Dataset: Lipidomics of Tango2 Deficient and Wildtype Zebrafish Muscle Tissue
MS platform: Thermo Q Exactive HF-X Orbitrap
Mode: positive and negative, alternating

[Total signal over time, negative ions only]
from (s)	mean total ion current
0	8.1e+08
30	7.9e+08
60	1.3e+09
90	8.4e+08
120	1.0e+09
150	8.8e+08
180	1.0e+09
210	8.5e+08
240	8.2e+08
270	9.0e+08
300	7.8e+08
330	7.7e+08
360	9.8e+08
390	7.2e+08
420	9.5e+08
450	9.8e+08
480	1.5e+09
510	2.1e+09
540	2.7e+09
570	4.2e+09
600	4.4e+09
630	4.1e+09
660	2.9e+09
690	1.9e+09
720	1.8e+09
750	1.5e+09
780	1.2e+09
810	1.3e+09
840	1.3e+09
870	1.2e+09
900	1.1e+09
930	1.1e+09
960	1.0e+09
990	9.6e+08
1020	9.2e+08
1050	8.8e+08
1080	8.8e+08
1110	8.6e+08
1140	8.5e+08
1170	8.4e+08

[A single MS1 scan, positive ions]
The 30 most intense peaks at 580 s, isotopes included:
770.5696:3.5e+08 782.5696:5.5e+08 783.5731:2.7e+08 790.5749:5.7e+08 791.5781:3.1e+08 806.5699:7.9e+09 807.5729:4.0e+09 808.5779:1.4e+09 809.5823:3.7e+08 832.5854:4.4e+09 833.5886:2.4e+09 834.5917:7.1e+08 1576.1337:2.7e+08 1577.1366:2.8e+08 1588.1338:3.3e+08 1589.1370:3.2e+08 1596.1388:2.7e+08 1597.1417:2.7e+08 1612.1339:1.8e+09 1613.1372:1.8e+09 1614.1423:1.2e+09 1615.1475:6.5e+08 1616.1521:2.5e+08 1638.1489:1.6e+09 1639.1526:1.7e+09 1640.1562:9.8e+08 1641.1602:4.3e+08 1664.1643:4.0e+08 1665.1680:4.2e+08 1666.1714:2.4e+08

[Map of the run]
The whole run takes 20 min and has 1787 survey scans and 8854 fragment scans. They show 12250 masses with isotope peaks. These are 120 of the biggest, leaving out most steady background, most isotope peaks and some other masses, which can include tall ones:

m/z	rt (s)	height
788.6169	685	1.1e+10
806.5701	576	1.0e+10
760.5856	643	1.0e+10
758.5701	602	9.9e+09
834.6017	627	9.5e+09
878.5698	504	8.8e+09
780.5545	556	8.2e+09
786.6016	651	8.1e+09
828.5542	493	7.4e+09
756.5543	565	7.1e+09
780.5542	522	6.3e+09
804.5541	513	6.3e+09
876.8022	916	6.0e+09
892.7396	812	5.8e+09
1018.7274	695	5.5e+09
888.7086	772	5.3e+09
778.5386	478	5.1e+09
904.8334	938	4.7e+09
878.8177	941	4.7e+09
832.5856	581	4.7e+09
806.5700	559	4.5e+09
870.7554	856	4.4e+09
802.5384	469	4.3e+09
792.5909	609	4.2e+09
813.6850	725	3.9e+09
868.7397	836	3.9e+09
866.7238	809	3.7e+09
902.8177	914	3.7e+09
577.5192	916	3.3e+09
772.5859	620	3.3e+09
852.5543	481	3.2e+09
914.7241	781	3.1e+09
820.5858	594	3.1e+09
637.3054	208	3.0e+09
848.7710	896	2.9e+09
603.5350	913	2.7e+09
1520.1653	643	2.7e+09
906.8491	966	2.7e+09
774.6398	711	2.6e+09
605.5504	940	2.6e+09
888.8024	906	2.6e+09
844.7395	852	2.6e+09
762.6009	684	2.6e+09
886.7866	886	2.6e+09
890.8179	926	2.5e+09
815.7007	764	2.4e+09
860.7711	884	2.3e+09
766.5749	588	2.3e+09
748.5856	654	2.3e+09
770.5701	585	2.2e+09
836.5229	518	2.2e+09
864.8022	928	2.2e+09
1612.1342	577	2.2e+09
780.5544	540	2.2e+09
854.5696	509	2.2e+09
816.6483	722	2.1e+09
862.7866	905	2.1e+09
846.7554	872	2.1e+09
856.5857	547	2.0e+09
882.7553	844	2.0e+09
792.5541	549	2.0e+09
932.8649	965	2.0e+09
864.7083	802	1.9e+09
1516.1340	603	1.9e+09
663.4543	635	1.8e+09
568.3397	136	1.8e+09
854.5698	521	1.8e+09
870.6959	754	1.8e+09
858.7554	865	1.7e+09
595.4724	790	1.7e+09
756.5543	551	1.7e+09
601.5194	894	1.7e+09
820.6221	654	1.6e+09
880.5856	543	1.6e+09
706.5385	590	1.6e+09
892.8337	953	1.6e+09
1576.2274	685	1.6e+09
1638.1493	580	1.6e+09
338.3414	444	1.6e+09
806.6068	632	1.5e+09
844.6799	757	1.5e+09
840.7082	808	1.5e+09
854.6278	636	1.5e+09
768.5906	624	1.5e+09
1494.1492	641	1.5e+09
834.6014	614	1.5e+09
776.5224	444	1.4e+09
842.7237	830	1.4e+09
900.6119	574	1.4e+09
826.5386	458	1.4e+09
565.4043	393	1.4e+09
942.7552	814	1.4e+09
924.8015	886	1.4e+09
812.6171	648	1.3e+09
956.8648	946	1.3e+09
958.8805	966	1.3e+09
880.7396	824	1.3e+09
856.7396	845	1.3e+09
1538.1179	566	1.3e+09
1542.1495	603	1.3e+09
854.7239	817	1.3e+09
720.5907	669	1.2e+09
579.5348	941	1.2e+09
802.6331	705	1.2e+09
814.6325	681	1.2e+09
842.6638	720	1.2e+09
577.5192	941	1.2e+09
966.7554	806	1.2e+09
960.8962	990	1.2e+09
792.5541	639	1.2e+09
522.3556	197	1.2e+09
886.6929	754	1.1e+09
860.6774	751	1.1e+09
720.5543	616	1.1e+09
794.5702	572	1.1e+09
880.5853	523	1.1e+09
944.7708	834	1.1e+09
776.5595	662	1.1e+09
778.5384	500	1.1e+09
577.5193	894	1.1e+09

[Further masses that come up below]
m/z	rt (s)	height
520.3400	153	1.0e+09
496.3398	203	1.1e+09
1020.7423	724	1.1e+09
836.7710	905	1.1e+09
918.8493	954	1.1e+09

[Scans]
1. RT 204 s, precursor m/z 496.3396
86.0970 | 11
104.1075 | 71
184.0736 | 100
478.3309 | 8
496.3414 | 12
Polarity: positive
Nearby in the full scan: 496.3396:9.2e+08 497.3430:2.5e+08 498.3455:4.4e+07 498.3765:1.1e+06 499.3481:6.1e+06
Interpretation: LPC 16:0, C24H50NO7P, [M+H]+; lysophosphatidylcholine by its class-specific fragments.
Fragment ions: 86.0970: C5H12N+; 104.1075: C5H14NO+; 184.0736: C5H15NO4P+; 478.3309: C24H49NO6P+; 496.3414: precursor

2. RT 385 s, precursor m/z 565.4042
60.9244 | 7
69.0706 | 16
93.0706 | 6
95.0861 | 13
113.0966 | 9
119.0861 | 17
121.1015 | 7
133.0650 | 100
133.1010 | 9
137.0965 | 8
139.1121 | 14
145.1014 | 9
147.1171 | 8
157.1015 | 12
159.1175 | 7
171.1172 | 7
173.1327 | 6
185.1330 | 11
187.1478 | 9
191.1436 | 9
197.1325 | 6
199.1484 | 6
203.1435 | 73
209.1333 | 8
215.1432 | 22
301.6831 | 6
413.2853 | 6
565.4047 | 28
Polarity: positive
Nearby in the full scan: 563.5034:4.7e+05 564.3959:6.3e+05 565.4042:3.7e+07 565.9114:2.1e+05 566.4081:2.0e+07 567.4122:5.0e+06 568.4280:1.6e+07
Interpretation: Putatively Canthaxanthin (Euglenanone) (C40H52O2, [M+H]+): C1CC(=O)C(C)=C(C=CC(C)=CC=CC(C)=CC=CC=C(C)C=CC=C(C)C=CC2=C(C)C(=O)CCC2(C)C)C1(C)C. (Prenol lipids).
Fragment ions: 69.0706: C5H9+; 93.0706: C7H9+; 95.0861: C7H11+; 113.0966: C7H13O+; 119.0861: C9H11+; 121.1015: C9H13+; 133.0650: C9H9O+; 133.1010: C10H13+; 137.0965: C9H13O+; 139.1121: C9H15O+; 145.1014: C11H13+; 147.1171: C11H15+; 157.1015: C12H13+; 159.1175: C12H15+; 171.1172: C13H15+; 173.1327: C13H17+; 185.1330: C14H17+; 191.1436: C13H19O+; 197.1325: C15H17+; 199.1484: C15H19+; 203.1435: C14H19O+; 209.1333: C16H17+; 215.1432: C15H19O+; 565.4047: precursor

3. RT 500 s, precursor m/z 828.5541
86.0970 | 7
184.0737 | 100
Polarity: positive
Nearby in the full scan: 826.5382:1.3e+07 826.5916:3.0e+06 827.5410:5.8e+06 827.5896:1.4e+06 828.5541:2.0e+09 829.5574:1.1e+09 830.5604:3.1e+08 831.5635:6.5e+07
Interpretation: Fragments are those of a phosphatidylcholine. Mass fits PC 40:9, C48H78NO8P, as [M+H]+.
Fragment ions: 86.0970: C5H12N+; 184.0737: C5H15NO4P+

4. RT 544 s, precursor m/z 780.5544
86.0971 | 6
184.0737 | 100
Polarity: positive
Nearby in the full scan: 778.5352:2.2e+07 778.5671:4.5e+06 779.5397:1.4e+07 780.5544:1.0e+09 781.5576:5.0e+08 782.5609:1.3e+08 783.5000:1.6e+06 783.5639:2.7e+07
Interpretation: Lipid: PC 36:5 (C44H78NO8P, [M+H]+).
Fragment ions: 86.0971: C5H12N+; 184.0737: C5H15NO4P+

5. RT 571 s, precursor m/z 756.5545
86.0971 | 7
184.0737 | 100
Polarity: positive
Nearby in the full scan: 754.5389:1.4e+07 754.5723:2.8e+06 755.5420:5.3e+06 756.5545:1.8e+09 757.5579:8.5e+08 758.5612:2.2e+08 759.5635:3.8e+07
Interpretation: PC 34:3, C42H78NO8P, [M+H]+; phosphatidylcholine by its class-specific fragments. Sum composition; the individual chains are not resolved.
Fragment ions: 86.0971: C5H12N+; 184.0737: C5H15NO4P+

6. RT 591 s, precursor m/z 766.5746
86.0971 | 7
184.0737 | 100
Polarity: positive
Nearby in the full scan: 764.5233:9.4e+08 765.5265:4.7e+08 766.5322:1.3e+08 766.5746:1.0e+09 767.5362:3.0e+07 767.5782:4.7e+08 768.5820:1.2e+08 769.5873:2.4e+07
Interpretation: [M+H]+ of PC O-36:5, C44H80NO7P (rule-based lipid annotation). Sum composition; the individual chains are not resolved.
Fragment ions: 86.0971: C5H12N+; 184.0737: C5H15NO4P+

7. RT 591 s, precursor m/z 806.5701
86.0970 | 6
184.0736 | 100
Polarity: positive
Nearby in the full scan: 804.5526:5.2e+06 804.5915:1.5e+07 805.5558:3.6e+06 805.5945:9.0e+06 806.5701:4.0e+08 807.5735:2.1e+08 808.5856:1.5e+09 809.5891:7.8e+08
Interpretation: [M+H]+ of PC 38:6, C46H80NO8P. Estimated probability 0.97.
Fragment ions: 86.0970: C5H12N+; 184.0736: C5H15NO4P+

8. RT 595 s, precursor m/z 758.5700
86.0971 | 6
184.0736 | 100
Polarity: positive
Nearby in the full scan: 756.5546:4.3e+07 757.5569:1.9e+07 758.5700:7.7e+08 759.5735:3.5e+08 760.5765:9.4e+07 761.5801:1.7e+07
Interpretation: [M+H]+ of PC 34:2, C42H80NO8P. Estimated probability 0.99.
Fragment ions: 86.0971: C5H12N+; 184.0736: C5H15NO4P+

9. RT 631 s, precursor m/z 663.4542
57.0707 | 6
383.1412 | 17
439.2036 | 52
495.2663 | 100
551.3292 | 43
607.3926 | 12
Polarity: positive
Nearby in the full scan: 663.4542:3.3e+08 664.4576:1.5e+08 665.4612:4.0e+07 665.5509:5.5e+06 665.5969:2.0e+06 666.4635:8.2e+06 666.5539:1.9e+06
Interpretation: C42H63O4P, seen as [M+H]+. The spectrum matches Tris(2,4-di-tert-butylphenyl)phosphate, CC(C)(C)c1ccc(OP(=O)(Oc2ccc(C(C)(C)C)cc2C(C)(C)C)Oc2ccc(C(C)(C)C)cc2C(C)(C)C)c(C(C)(C)C)c1 (MSI level 2). Compound class: Organic phosphoric acids and derivatives.
Fragment ions: 383.1412: C22H24O4P+; 495.2663: C30H40O4P+; 551.3292: C34H48O4P+; 607.3926: C38H56O4P+

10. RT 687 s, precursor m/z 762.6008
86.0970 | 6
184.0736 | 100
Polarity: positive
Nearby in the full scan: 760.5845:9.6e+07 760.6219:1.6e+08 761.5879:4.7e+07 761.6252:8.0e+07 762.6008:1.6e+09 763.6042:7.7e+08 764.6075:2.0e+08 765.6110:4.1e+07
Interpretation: phosphatidylcholine; PC 34:0; C42H84NO8P; [M+H]+.
Fragment ions: 86.0970: C5H12N+; 184.0736: C5H15NO4P+

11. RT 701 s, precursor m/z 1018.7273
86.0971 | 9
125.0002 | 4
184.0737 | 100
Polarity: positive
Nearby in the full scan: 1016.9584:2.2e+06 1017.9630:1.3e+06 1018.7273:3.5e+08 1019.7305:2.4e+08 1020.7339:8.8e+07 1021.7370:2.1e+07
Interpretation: Tentatively the lipid PC 54:12 (C62H100NO8P, [M+H]+). Estimated probability 0.56.
Fragment ions: 86.0971: C5H12N+; 125.0002: C2H6O4P+; 184.0737: C5H15NO4P+

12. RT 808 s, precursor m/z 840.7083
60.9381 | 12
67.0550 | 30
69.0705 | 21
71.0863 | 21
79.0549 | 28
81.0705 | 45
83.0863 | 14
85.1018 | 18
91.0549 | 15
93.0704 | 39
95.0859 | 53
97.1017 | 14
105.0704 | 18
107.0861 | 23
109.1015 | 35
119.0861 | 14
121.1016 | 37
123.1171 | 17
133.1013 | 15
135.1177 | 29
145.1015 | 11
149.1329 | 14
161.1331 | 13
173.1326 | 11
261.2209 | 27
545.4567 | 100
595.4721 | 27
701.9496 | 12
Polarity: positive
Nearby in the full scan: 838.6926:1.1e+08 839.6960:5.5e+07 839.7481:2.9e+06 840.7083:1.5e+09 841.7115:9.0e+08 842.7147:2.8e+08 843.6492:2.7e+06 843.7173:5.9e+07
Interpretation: Lipid: TG 50:6 (C53H90O6, [M+NH4]+).
Fragment ions: 67.0550: C5H7+; 69.0705: C5H9+; 71.0863: C5H11+; 79.0549: C6H7+; 81.0705: C6H9+; 83.0863: C6H11+; 85.1018: C6H13+; 91.0549: C7H7+; 93.0704: C7H9+; 95.0859: C7H11+; 97.1017: C7H13+; 105.0704: C8H9+; 107.0861: C8H11+; 109.1015: C8H13+; 119.0861: C9H11+; 121.1016: C9H13+; 123.1171: C9H15+; 133.1013: C10H13+; 135.1177: C10H15+; 145.1015: C11H13+; 149.1329: C11H17+; 161.1331: C12H17+; 173.1326: C13H17+

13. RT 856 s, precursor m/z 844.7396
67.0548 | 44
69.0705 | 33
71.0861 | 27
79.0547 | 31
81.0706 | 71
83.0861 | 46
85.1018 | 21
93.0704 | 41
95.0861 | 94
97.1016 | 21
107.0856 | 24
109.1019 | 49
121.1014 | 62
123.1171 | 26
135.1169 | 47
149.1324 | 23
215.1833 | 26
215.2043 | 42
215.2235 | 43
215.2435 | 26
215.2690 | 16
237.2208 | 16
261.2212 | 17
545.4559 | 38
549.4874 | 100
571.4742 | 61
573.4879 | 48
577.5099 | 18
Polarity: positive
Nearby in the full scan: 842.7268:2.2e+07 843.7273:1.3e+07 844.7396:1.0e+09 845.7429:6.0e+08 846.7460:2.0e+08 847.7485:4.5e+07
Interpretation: [M+NH4]+ of TG 50:4, C53H94O6 (rule-based lipid annotation).
Fragment ions: 67.0548: C5H7+; 69.0705: C5H9+; 71.0861: C5H11+; 79.0547: C6H7+; 81.0706: C6H9+; 83.0861: C6H11+; 85.1018: C6H13+; 93.0704: C7H9+; 95.0861: C7H11+; 97.1016: C7H13+; 107.0856: C8H11+; 109.1019: C8H13+; 121.1014: C9H13+; 123.1171: C9H15+; 135.1169: C10H15+; 149.1324: C11H17+; 571.4742: C37H63O4+; 577.5099: C36H67NO4+•

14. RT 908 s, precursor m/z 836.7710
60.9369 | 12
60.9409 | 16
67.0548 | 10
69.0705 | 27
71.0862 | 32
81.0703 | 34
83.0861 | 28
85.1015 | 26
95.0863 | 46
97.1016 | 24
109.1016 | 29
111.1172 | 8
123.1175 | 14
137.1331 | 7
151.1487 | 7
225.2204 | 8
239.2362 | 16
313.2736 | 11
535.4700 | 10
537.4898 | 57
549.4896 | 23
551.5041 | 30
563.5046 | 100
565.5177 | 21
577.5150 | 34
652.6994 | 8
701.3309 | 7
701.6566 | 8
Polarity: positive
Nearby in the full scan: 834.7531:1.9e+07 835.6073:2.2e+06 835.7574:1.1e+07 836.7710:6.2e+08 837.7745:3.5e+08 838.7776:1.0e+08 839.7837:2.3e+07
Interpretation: Lipid: TG 49:1 (C52H98O6, [M+NH4]+).
Fragment ions: 67.0548: C5H7+; 69.0705: C5H9+; 71.0862: C5H11+; 81.0703: C6H9+; 83.0861: C6H11+; 85.1015: C6H13+; 95.0863: C7H11+; 97.1016: C7H13+; 109.1016: C8H13+; 111.1172: C8H15+; 123.1175: C9H15+; 137.1331: C10H17+; 151.1487: C11H19+; 537.4898: C34H65O4+; 549.4896: C35H65O4+; 551.5041: C35H67O4+; 563.5046: C36H67O4+; 652.6994: C43H90NO2+

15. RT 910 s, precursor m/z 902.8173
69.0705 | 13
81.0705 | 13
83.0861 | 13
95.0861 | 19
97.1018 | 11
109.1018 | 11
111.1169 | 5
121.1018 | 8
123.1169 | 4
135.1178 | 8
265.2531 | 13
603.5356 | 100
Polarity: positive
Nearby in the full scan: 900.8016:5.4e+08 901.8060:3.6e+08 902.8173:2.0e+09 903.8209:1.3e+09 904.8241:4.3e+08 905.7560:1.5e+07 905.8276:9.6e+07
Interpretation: Level 3: TG 54:3 | C57H104O6 | [M+NH4]+.
Fragment ions: 69.0705: C5H9+; 81.0705: C6H9+; 83.0861: C6H11+; 95.0861: C7H11+; 97.1018: C7H13+; 109.1018: C8H13+; 111.1169: C8H15+; 121.1018: C9H13+; 123.1169: C9H15+; 135.1178: C10H15+; 265.2531: C18H33O+; 603.5356: C39H71O4+

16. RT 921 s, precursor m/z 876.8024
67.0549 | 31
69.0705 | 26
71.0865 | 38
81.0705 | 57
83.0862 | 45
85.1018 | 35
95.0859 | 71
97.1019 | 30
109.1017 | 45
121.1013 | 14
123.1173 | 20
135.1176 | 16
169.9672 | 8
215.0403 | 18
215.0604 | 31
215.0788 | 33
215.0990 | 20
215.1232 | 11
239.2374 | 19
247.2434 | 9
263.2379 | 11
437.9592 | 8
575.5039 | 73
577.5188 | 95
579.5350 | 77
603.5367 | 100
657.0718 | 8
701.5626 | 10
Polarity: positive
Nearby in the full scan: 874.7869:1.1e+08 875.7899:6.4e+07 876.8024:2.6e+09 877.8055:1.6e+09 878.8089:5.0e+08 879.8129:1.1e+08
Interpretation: [M+NH4]+ of TG 52:2, C55H102O6 (rule-based lipid annotation).
Fragment ions: 67.0549: C5H7+; 69.0705: C5H9+; 71.0865: C5H11+; 81.0705: C6H9+; 83.0862: C6H11+; 85.1018: C6H13+; 95.0859: C7H11+; 97.1019: C7H13+; 109.1017: C8H13+; 121.1013: C9H13+; 123.1173: C9H15+; 135.1176: C10H15+; 215.0788: C9H13NO5+•; 239.2374: C16H31O+; 247.2434: C18H31+; 263.2379: C18H31O+; 575.5039: C37H67O4+; 603.5367: C39H71O4+

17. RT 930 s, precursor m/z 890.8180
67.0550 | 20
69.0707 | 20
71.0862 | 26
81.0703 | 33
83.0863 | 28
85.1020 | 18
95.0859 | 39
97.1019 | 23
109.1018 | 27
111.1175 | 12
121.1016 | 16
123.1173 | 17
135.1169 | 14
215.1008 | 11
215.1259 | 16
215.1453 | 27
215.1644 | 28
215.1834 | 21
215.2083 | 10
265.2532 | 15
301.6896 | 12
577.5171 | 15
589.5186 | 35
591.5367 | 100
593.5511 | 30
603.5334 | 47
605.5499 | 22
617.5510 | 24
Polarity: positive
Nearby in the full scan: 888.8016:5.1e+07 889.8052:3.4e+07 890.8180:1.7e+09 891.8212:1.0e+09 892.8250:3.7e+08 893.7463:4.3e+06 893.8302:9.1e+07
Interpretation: Level 3: TG 53:2 | C56H104O6 | [M+NH4]+. Sum composition; the individual chains are not resolved.
Fragment ions: 67.0550: C5H7+; 69.0707: C5H9+; 71.0862: C5H11+; 81.0703: C6H9+; 83.0863: C6H11+; 85.1020: C6H13+; 95.0859: C7H11+; 97.1019: C7H13+; 109.1018: C8H13+; 111.1175: C8H15+; 121.1016: C9H13+; 123.1173: C9H15+; 135.1169: C10H15+; 215.1644: C12H23O3+; 265.2532: C18H33O+; 591.5367: C38H71O4+; 593.5511: C38H73O4+; 617.5510: C40H73O4+

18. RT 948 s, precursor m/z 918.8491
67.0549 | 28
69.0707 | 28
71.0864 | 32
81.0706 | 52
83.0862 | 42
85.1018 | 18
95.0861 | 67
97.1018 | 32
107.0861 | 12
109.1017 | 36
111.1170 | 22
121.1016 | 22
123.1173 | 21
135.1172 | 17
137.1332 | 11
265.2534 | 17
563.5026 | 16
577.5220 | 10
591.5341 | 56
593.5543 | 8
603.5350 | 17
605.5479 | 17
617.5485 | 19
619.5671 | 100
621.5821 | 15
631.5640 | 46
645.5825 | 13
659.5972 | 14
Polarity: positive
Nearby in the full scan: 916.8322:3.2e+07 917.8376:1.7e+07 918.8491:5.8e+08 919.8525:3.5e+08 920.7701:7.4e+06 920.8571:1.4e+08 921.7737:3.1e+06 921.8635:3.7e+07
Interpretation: [M+NH4]+ of TG 55:2, C58H108O6 (rule-based lipid annotation).
Fragment ions: 67.0549: C5H7+; 69.0707: C5H9+; 71.0864: C5H11+; 81.0706: C6H9+; 83.0862: C6H11+; 85.1018: C6H13+; 95.0861: C7H11+; 97.1018: C7H13+; 107.0861: C8H11+; 109.1017: C8H13+; 111.1170: C8H15+; 121.1016: C9H13+; 123.1173: C9H15+; 135.1172: C10H15+; 137.1332: C10H17+; 265.2534: C18H33O+; 577.5220: C37H69O4+; 593.5543: C38H73O4+; 619.5671: C40H75O4+; 621.5821: C40H77O4+; 645.5825: C42H77O4+

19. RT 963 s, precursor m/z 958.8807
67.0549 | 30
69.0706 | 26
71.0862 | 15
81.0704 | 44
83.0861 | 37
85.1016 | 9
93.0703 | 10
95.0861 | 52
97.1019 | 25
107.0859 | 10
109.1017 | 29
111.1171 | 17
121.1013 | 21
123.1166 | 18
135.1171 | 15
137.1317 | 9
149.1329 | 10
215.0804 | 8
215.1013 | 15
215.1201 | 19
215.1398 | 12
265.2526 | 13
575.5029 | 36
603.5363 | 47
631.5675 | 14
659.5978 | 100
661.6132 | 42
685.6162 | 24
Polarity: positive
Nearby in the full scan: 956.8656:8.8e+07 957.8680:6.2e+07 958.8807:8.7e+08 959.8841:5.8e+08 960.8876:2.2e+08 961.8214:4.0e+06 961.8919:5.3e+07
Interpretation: Lipid: TG 58:3 (C61H112O6, [M+NH4]+).
Fragment ions: 67.0549: C5H7+; 69.0706: C5H9+; 71.0862: C5H11+; 81.0704: C6H9+; 83.0861: C6H11+; 85.1016: C6H13+; 93.0703: C7H9+; 95.0861: C7H11+; 97.1019: C7H13+; 107.0859: C8H11+; 109.1017: C8H13+; 111.1171: C8H15+; 121.1013: C9H13+; 123.1166: C9H15+; 135.1171: C10H15+; 149.1329: C11H17+; 603.5363: C39H71O4+; 631.5675: C41H75O4+; 659.5978: C43H79O4+; 685.6162: C45H81O4+

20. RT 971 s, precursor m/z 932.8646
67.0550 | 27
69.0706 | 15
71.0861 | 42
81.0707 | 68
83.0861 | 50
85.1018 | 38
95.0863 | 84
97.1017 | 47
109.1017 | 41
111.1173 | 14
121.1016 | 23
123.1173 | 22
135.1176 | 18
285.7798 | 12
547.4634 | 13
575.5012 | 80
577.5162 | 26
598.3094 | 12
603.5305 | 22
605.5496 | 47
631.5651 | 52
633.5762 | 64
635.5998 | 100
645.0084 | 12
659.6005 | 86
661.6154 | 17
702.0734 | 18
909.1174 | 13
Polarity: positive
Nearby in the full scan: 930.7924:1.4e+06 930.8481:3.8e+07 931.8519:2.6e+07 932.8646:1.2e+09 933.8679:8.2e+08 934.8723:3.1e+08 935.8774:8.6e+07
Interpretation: Lipid: TG 56:2 (C59H110O6, [M+NH4]+). Only the total of carbons and double bonds is known.
Fragment ions: 67.0550: C5H7+; 69.0706: C5H9+; 71.0861: C5H11+; 81.0707: C6H9+; 83.0861: C6H11+; 85.1018: C6H13+; 95.0863: C7H11+; 97.1017: C7H13+; 109.1017: C8H13+; 111.1173: C8H15+; 121.1016: C9H13+; 123.1173: C9H15+; 135.1176: C10H15+; 547.4634: C34H61NO4+•; 635.5998: C41H79O4+; 659.6005: C43H79O4+; 661.6154: C43H81O4+

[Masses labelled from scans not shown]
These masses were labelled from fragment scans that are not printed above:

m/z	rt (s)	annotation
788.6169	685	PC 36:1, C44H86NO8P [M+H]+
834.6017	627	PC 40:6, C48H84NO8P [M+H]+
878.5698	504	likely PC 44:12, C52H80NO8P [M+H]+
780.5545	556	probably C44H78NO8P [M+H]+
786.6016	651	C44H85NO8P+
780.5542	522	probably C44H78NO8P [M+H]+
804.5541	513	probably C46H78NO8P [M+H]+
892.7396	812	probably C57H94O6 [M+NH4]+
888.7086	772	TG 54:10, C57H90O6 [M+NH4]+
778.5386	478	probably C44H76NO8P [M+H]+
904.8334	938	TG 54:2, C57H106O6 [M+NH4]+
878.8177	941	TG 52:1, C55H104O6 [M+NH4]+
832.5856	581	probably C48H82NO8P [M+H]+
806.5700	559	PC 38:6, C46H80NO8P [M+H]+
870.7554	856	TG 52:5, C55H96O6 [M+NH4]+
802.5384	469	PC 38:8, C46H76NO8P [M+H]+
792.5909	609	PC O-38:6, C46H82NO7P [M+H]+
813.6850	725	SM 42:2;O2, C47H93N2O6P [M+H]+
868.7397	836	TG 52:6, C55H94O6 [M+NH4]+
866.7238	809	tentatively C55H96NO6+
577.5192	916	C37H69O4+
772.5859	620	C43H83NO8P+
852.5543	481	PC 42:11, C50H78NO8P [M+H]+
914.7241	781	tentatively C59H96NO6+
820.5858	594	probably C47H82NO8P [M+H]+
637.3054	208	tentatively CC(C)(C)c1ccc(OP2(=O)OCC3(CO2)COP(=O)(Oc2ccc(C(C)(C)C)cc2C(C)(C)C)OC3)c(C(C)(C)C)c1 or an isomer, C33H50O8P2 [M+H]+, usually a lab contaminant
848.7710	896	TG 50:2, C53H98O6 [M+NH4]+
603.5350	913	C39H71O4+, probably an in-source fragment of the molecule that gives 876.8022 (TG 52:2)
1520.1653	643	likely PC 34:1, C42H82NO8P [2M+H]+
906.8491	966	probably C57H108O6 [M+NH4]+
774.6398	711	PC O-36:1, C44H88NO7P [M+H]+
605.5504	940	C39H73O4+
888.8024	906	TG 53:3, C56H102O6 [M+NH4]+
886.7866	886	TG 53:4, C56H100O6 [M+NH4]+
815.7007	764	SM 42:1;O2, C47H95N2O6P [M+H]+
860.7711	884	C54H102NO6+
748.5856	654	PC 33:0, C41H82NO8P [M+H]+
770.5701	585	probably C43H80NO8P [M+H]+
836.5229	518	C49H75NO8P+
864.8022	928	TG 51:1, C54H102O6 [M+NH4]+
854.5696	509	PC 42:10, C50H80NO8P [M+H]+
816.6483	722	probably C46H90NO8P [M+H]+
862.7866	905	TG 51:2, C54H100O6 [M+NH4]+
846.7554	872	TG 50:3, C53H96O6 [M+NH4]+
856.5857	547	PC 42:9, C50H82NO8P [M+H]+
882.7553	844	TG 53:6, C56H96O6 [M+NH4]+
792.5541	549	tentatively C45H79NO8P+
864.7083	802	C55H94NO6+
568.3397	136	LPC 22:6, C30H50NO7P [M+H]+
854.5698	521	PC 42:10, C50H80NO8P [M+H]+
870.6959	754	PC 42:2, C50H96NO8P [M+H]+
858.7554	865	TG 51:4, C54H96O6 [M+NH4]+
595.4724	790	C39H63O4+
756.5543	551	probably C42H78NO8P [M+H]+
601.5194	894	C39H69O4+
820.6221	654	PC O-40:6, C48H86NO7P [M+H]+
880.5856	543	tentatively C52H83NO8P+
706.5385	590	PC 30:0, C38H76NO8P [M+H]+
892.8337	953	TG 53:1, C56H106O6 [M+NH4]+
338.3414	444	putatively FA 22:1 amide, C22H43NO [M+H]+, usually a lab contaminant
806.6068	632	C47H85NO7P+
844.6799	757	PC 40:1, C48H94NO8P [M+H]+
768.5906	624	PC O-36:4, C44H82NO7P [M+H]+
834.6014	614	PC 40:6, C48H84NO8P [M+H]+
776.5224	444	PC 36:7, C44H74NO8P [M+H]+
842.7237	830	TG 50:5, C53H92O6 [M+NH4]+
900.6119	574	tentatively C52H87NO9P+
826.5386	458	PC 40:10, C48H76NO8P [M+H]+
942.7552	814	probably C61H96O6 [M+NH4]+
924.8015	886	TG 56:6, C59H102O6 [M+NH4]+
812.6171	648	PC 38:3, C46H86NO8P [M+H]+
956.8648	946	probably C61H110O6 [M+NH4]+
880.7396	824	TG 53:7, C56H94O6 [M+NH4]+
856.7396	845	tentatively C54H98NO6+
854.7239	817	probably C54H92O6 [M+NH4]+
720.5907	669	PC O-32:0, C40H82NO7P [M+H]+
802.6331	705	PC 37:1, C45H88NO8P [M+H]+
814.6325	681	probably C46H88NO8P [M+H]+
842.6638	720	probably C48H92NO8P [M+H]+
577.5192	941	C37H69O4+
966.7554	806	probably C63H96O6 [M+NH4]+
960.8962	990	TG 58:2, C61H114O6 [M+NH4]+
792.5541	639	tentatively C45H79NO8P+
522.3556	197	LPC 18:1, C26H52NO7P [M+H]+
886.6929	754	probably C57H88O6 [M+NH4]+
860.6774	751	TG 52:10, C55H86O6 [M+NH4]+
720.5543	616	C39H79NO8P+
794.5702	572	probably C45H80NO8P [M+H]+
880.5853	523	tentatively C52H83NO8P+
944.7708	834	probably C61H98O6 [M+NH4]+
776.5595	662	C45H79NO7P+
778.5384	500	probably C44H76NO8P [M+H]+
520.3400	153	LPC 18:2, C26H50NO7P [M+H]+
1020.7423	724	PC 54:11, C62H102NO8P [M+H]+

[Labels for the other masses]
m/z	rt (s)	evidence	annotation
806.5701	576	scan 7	PC 38:6, C46H80NO8P [M+H]+
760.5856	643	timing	probably [M+H]+ of the molecule that gives 1520.1653 (likely PC 34:1)
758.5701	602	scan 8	PC 34:2, C42H80NO8P [M+H]+
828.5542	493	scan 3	PC 40:9, C48H78NO8P [M+H]+
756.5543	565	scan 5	PC 34:3, C42H78NO8P [M+H]+
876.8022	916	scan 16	TG 52:2, C55H102O6 [M+NH4]+
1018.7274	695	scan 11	tentatively PC 54:12, C62H100NO8P [M+H]+
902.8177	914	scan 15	TG 54:3, C57H104O6 [M+NH4]+
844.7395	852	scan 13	TG 50:4, C53H94O6 [M+NH4]+
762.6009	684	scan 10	PC 34:0, C42H84NO8P [M+H]+
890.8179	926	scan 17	TG 53:2, C56H104O6 [M+NH4]+
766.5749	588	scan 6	PC O-36:5, C44H80NO7P [M+H]+
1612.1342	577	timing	probably [2M+H]+ of the molecule that gives 806.5701 (PC 38:6)
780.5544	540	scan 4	PC 36:5, C44H78NO8P [M+H]+
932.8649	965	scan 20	TG 56:2, C59H110O6 [M+NH4]+
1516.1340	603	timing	probably [2M+H]+ of the molecule that gives 758.5701 (PC 34:2)
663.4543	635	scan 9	putatively Tris(2,4-di-tert-butylphenyl)phosphate, C42H63O4P [M+H]+, usually a lab contaminant
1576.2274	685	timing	probably [2M+H]+ of the molecule that gives 788.6169 (PC 36:1)
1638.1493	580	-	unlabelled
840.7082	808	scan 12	TG 50:6, C53H90O6 [M+NH4]+
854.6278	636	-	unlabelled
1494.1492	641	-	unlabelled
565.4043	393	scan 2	putatively Canthaxanthin (Euglenanone), C40H52O2 [M+H]+
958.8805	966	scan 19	TG 58:3, C61H112O6 [M+NH4]+
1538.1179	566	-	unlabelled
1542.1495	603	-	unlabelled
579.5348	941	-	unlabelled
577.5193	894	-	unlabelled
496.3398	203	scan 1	LPC 16:0, C24H50NO7P [M+H]+
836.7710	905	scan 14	TG 49:1, C52H98O6 [M+NH4]+
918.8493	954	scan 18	TG 55:2, C58H108O6 [M+NH4]+

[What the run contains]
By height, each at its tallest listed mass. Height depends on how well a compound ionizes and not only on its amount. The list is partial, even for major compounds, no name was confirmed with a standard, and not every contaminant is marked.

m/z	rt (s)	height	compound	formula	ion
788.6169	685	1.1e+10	PC 36:1	C44H86NO8P	[M+H]+
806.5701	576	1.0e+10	PC 38:6	C46H80NO8P	[M+H]+
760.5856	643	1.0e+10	likely PC 34:1	C42H82NO8P	probably [M+H]+
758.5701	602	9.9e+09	PC 34:2	C42H80NO8P	[M+H]+
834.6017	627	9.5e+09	PC 40:6	C48H84NO8P	[M+H]+
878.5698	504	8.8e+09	likely PC 44:12	C52H80NO8P	[M+H]+
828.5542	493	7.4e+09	PC 40:9	C48H78NO8P	[M+H]+
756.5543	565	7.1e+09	PC 34:3	C42H78NO8P	[M+H]+
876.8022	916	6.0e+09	TG 52:2	C55H102O6	[M+NH4]+
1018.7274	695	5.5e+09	tentatively PC 54:12	C62H100NO8P	[M+H]+
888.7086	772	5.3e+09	TG 54:10	C57H90O6	[M+NH4]+
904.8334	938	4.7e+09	TG 54:2	C57H106O6	[M+NH4]+
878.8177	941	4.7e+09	TG 52:1	C55H104O6	[M+NH4]+
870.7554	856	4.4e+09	TG 52:5	C55H96O6	[M+NH4]+
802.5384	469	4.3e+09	PC 38:8	C46H76NO8P	[M+H]+
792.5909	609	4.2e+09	PC O-38:6	C46H82NO7P	[M+H]+
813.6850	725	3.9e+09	SM 42:2;O2	C47H93N2O6P	[M+H]+
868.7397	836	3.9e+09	TG 52:6	C55H94O6	[M+NH4]+
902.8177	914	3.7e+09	TG 54:3	C57H104O6	[M+NH4]+
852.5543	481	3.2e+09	PC 42:11	C50H78NO8P	[M+H]+
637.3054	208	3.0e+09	tentatively CC(C)(C)c1ccc(OP2(=O)OCC3(CO2)COP(=O)(Oc2ccc(C(C)(C)C)cc2C(C)(C)C)OC3)c(C(C)(C)C)c1 or an isomer, usually a lab contaminant	C33H50O8P2	[M+H]+
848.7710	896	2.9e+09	TG 50:2	C53H98O6	[M+NH4]+
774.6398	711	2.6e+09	PC O-36:1	C44H88NO7P	[M+H]+
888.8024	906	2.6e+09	TG 53:3	C56H102O6	[M+NH4]+
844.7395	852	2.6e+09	TG 50:4	C53H94O6	[M+NH4]+
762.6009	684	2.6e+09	PC 34:0	C42H84NO8P	[M+H]+
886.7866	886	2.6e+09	TG 53:4	C56H100O6	[M+NH4]+
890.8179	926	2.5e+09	TG 53:2	C56H104O6	[M+NH4]+
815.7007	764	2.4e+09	SM 42:1;O2	C47H95N2O6P	[M+H]+
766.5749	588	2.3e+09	PC O-36:5	C44H80NO7P	[M+H]+
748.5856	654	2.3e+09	PC 33:0	C41H82NO8P	[M+H]+
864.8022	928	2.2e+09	TG 51:1	C54H102O6	[M+NH4]+
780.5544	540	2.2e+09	PC 36:5	C44H78NO8P	[M+H]+
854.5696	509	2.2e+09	PC 42:10	C50H80NO8P	[M+H]+
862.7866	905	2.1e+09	TG 51:2	C54H100O6	[M+NH4]+
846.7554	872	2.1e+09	TG 50:3	C53H96O6	[M+NH4]+
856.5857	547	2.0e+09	PC 42:9	C50H82NO8P	[M+H]+
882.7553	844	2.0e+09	TG 53:6	C56H96O6	[M+NH4]+
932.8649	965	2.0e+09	TG 56:2	C59H110O6	[M+NH4]+
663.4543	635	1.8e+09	putatively Tris(2,4-di-tert-butylphenyl)phosphate, usually a lab contaminant	C42H63O4P	[M+H]+
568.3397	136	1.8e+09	LPC 22:6	C30H50NO7P	[M+H]+
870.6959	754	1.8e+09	PC 42:2	C50H96NO8P	[M+H]+
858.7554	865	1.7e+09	TG 51:4	C54H96O6	[M+NH4]+
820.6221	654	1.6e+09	PC O-40:6	C48H86NO7P	[M+H]+
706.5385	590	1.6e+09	PC 30:0	C38H76NO8P	[M+H]+
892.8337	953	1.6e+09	TG 53:1	C56H106O6	[M+NH4]+
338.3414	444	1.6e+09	putatively FA 22:1 amide, usually a lab contaminant	C22H43NO	[M+H]+
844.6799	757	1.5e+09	PC 40:1	C48H94NO8P	[M+H]+
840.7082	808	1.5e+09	TG 50:6	C53H90O6	[M+NH4]+
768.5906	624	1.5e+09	PC O-36:4	C44H82NO7P	[M+H]+
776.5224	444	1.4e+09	PC 36:7	C44H74NO8P	[M+H]+
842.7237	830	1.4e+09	TG 50:5	C53H92O6	[M+NH4]+
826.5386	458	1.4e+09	PC 40:10	C48H76NO8P	[M+H]+
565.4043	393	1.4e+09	putatively Canthaxanthin (Euglenanone)	C40H52O2	[M+H]+
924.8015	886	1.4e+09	TG 56:6	C59H102O6	[M+NH4]+
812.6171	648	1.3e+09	PC 38:3	C46H86NO8P	[M+H]+
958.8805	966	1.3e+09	TG 58:3	C61H112O6	[M+NH4]+
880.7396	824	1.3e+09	TG 53:7	C56H94O6	[M+NH4]+
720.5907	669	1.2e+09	PC O-32:0	C40H82NO7P	[M+H]+
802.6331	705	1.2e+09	PC 37:1	C45H88NO8P	[M+H]+
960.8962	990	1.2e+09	TG 58:2	C61H114O6	[M+NH4]+
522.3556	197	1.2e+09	LPC 18:1	C26H52NO7P	[M+H]+
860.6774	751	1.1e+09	TG 52:10	C55H86O6	[M+NH4]+
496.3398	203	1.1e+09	LPC 16:0	C24H50NO7P	[M+H]+
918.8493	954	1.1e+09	TG 55:2	C58H108O6	[M+NH4]+
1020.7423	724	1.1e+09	PC 54:11	C62H102NO8P	[M+H]+
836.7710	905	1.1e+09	TG 49:1	C52H98O6	[M+NH4]+
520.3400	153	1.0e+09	LPC 18:2	C26H50NO7P	[M+H]+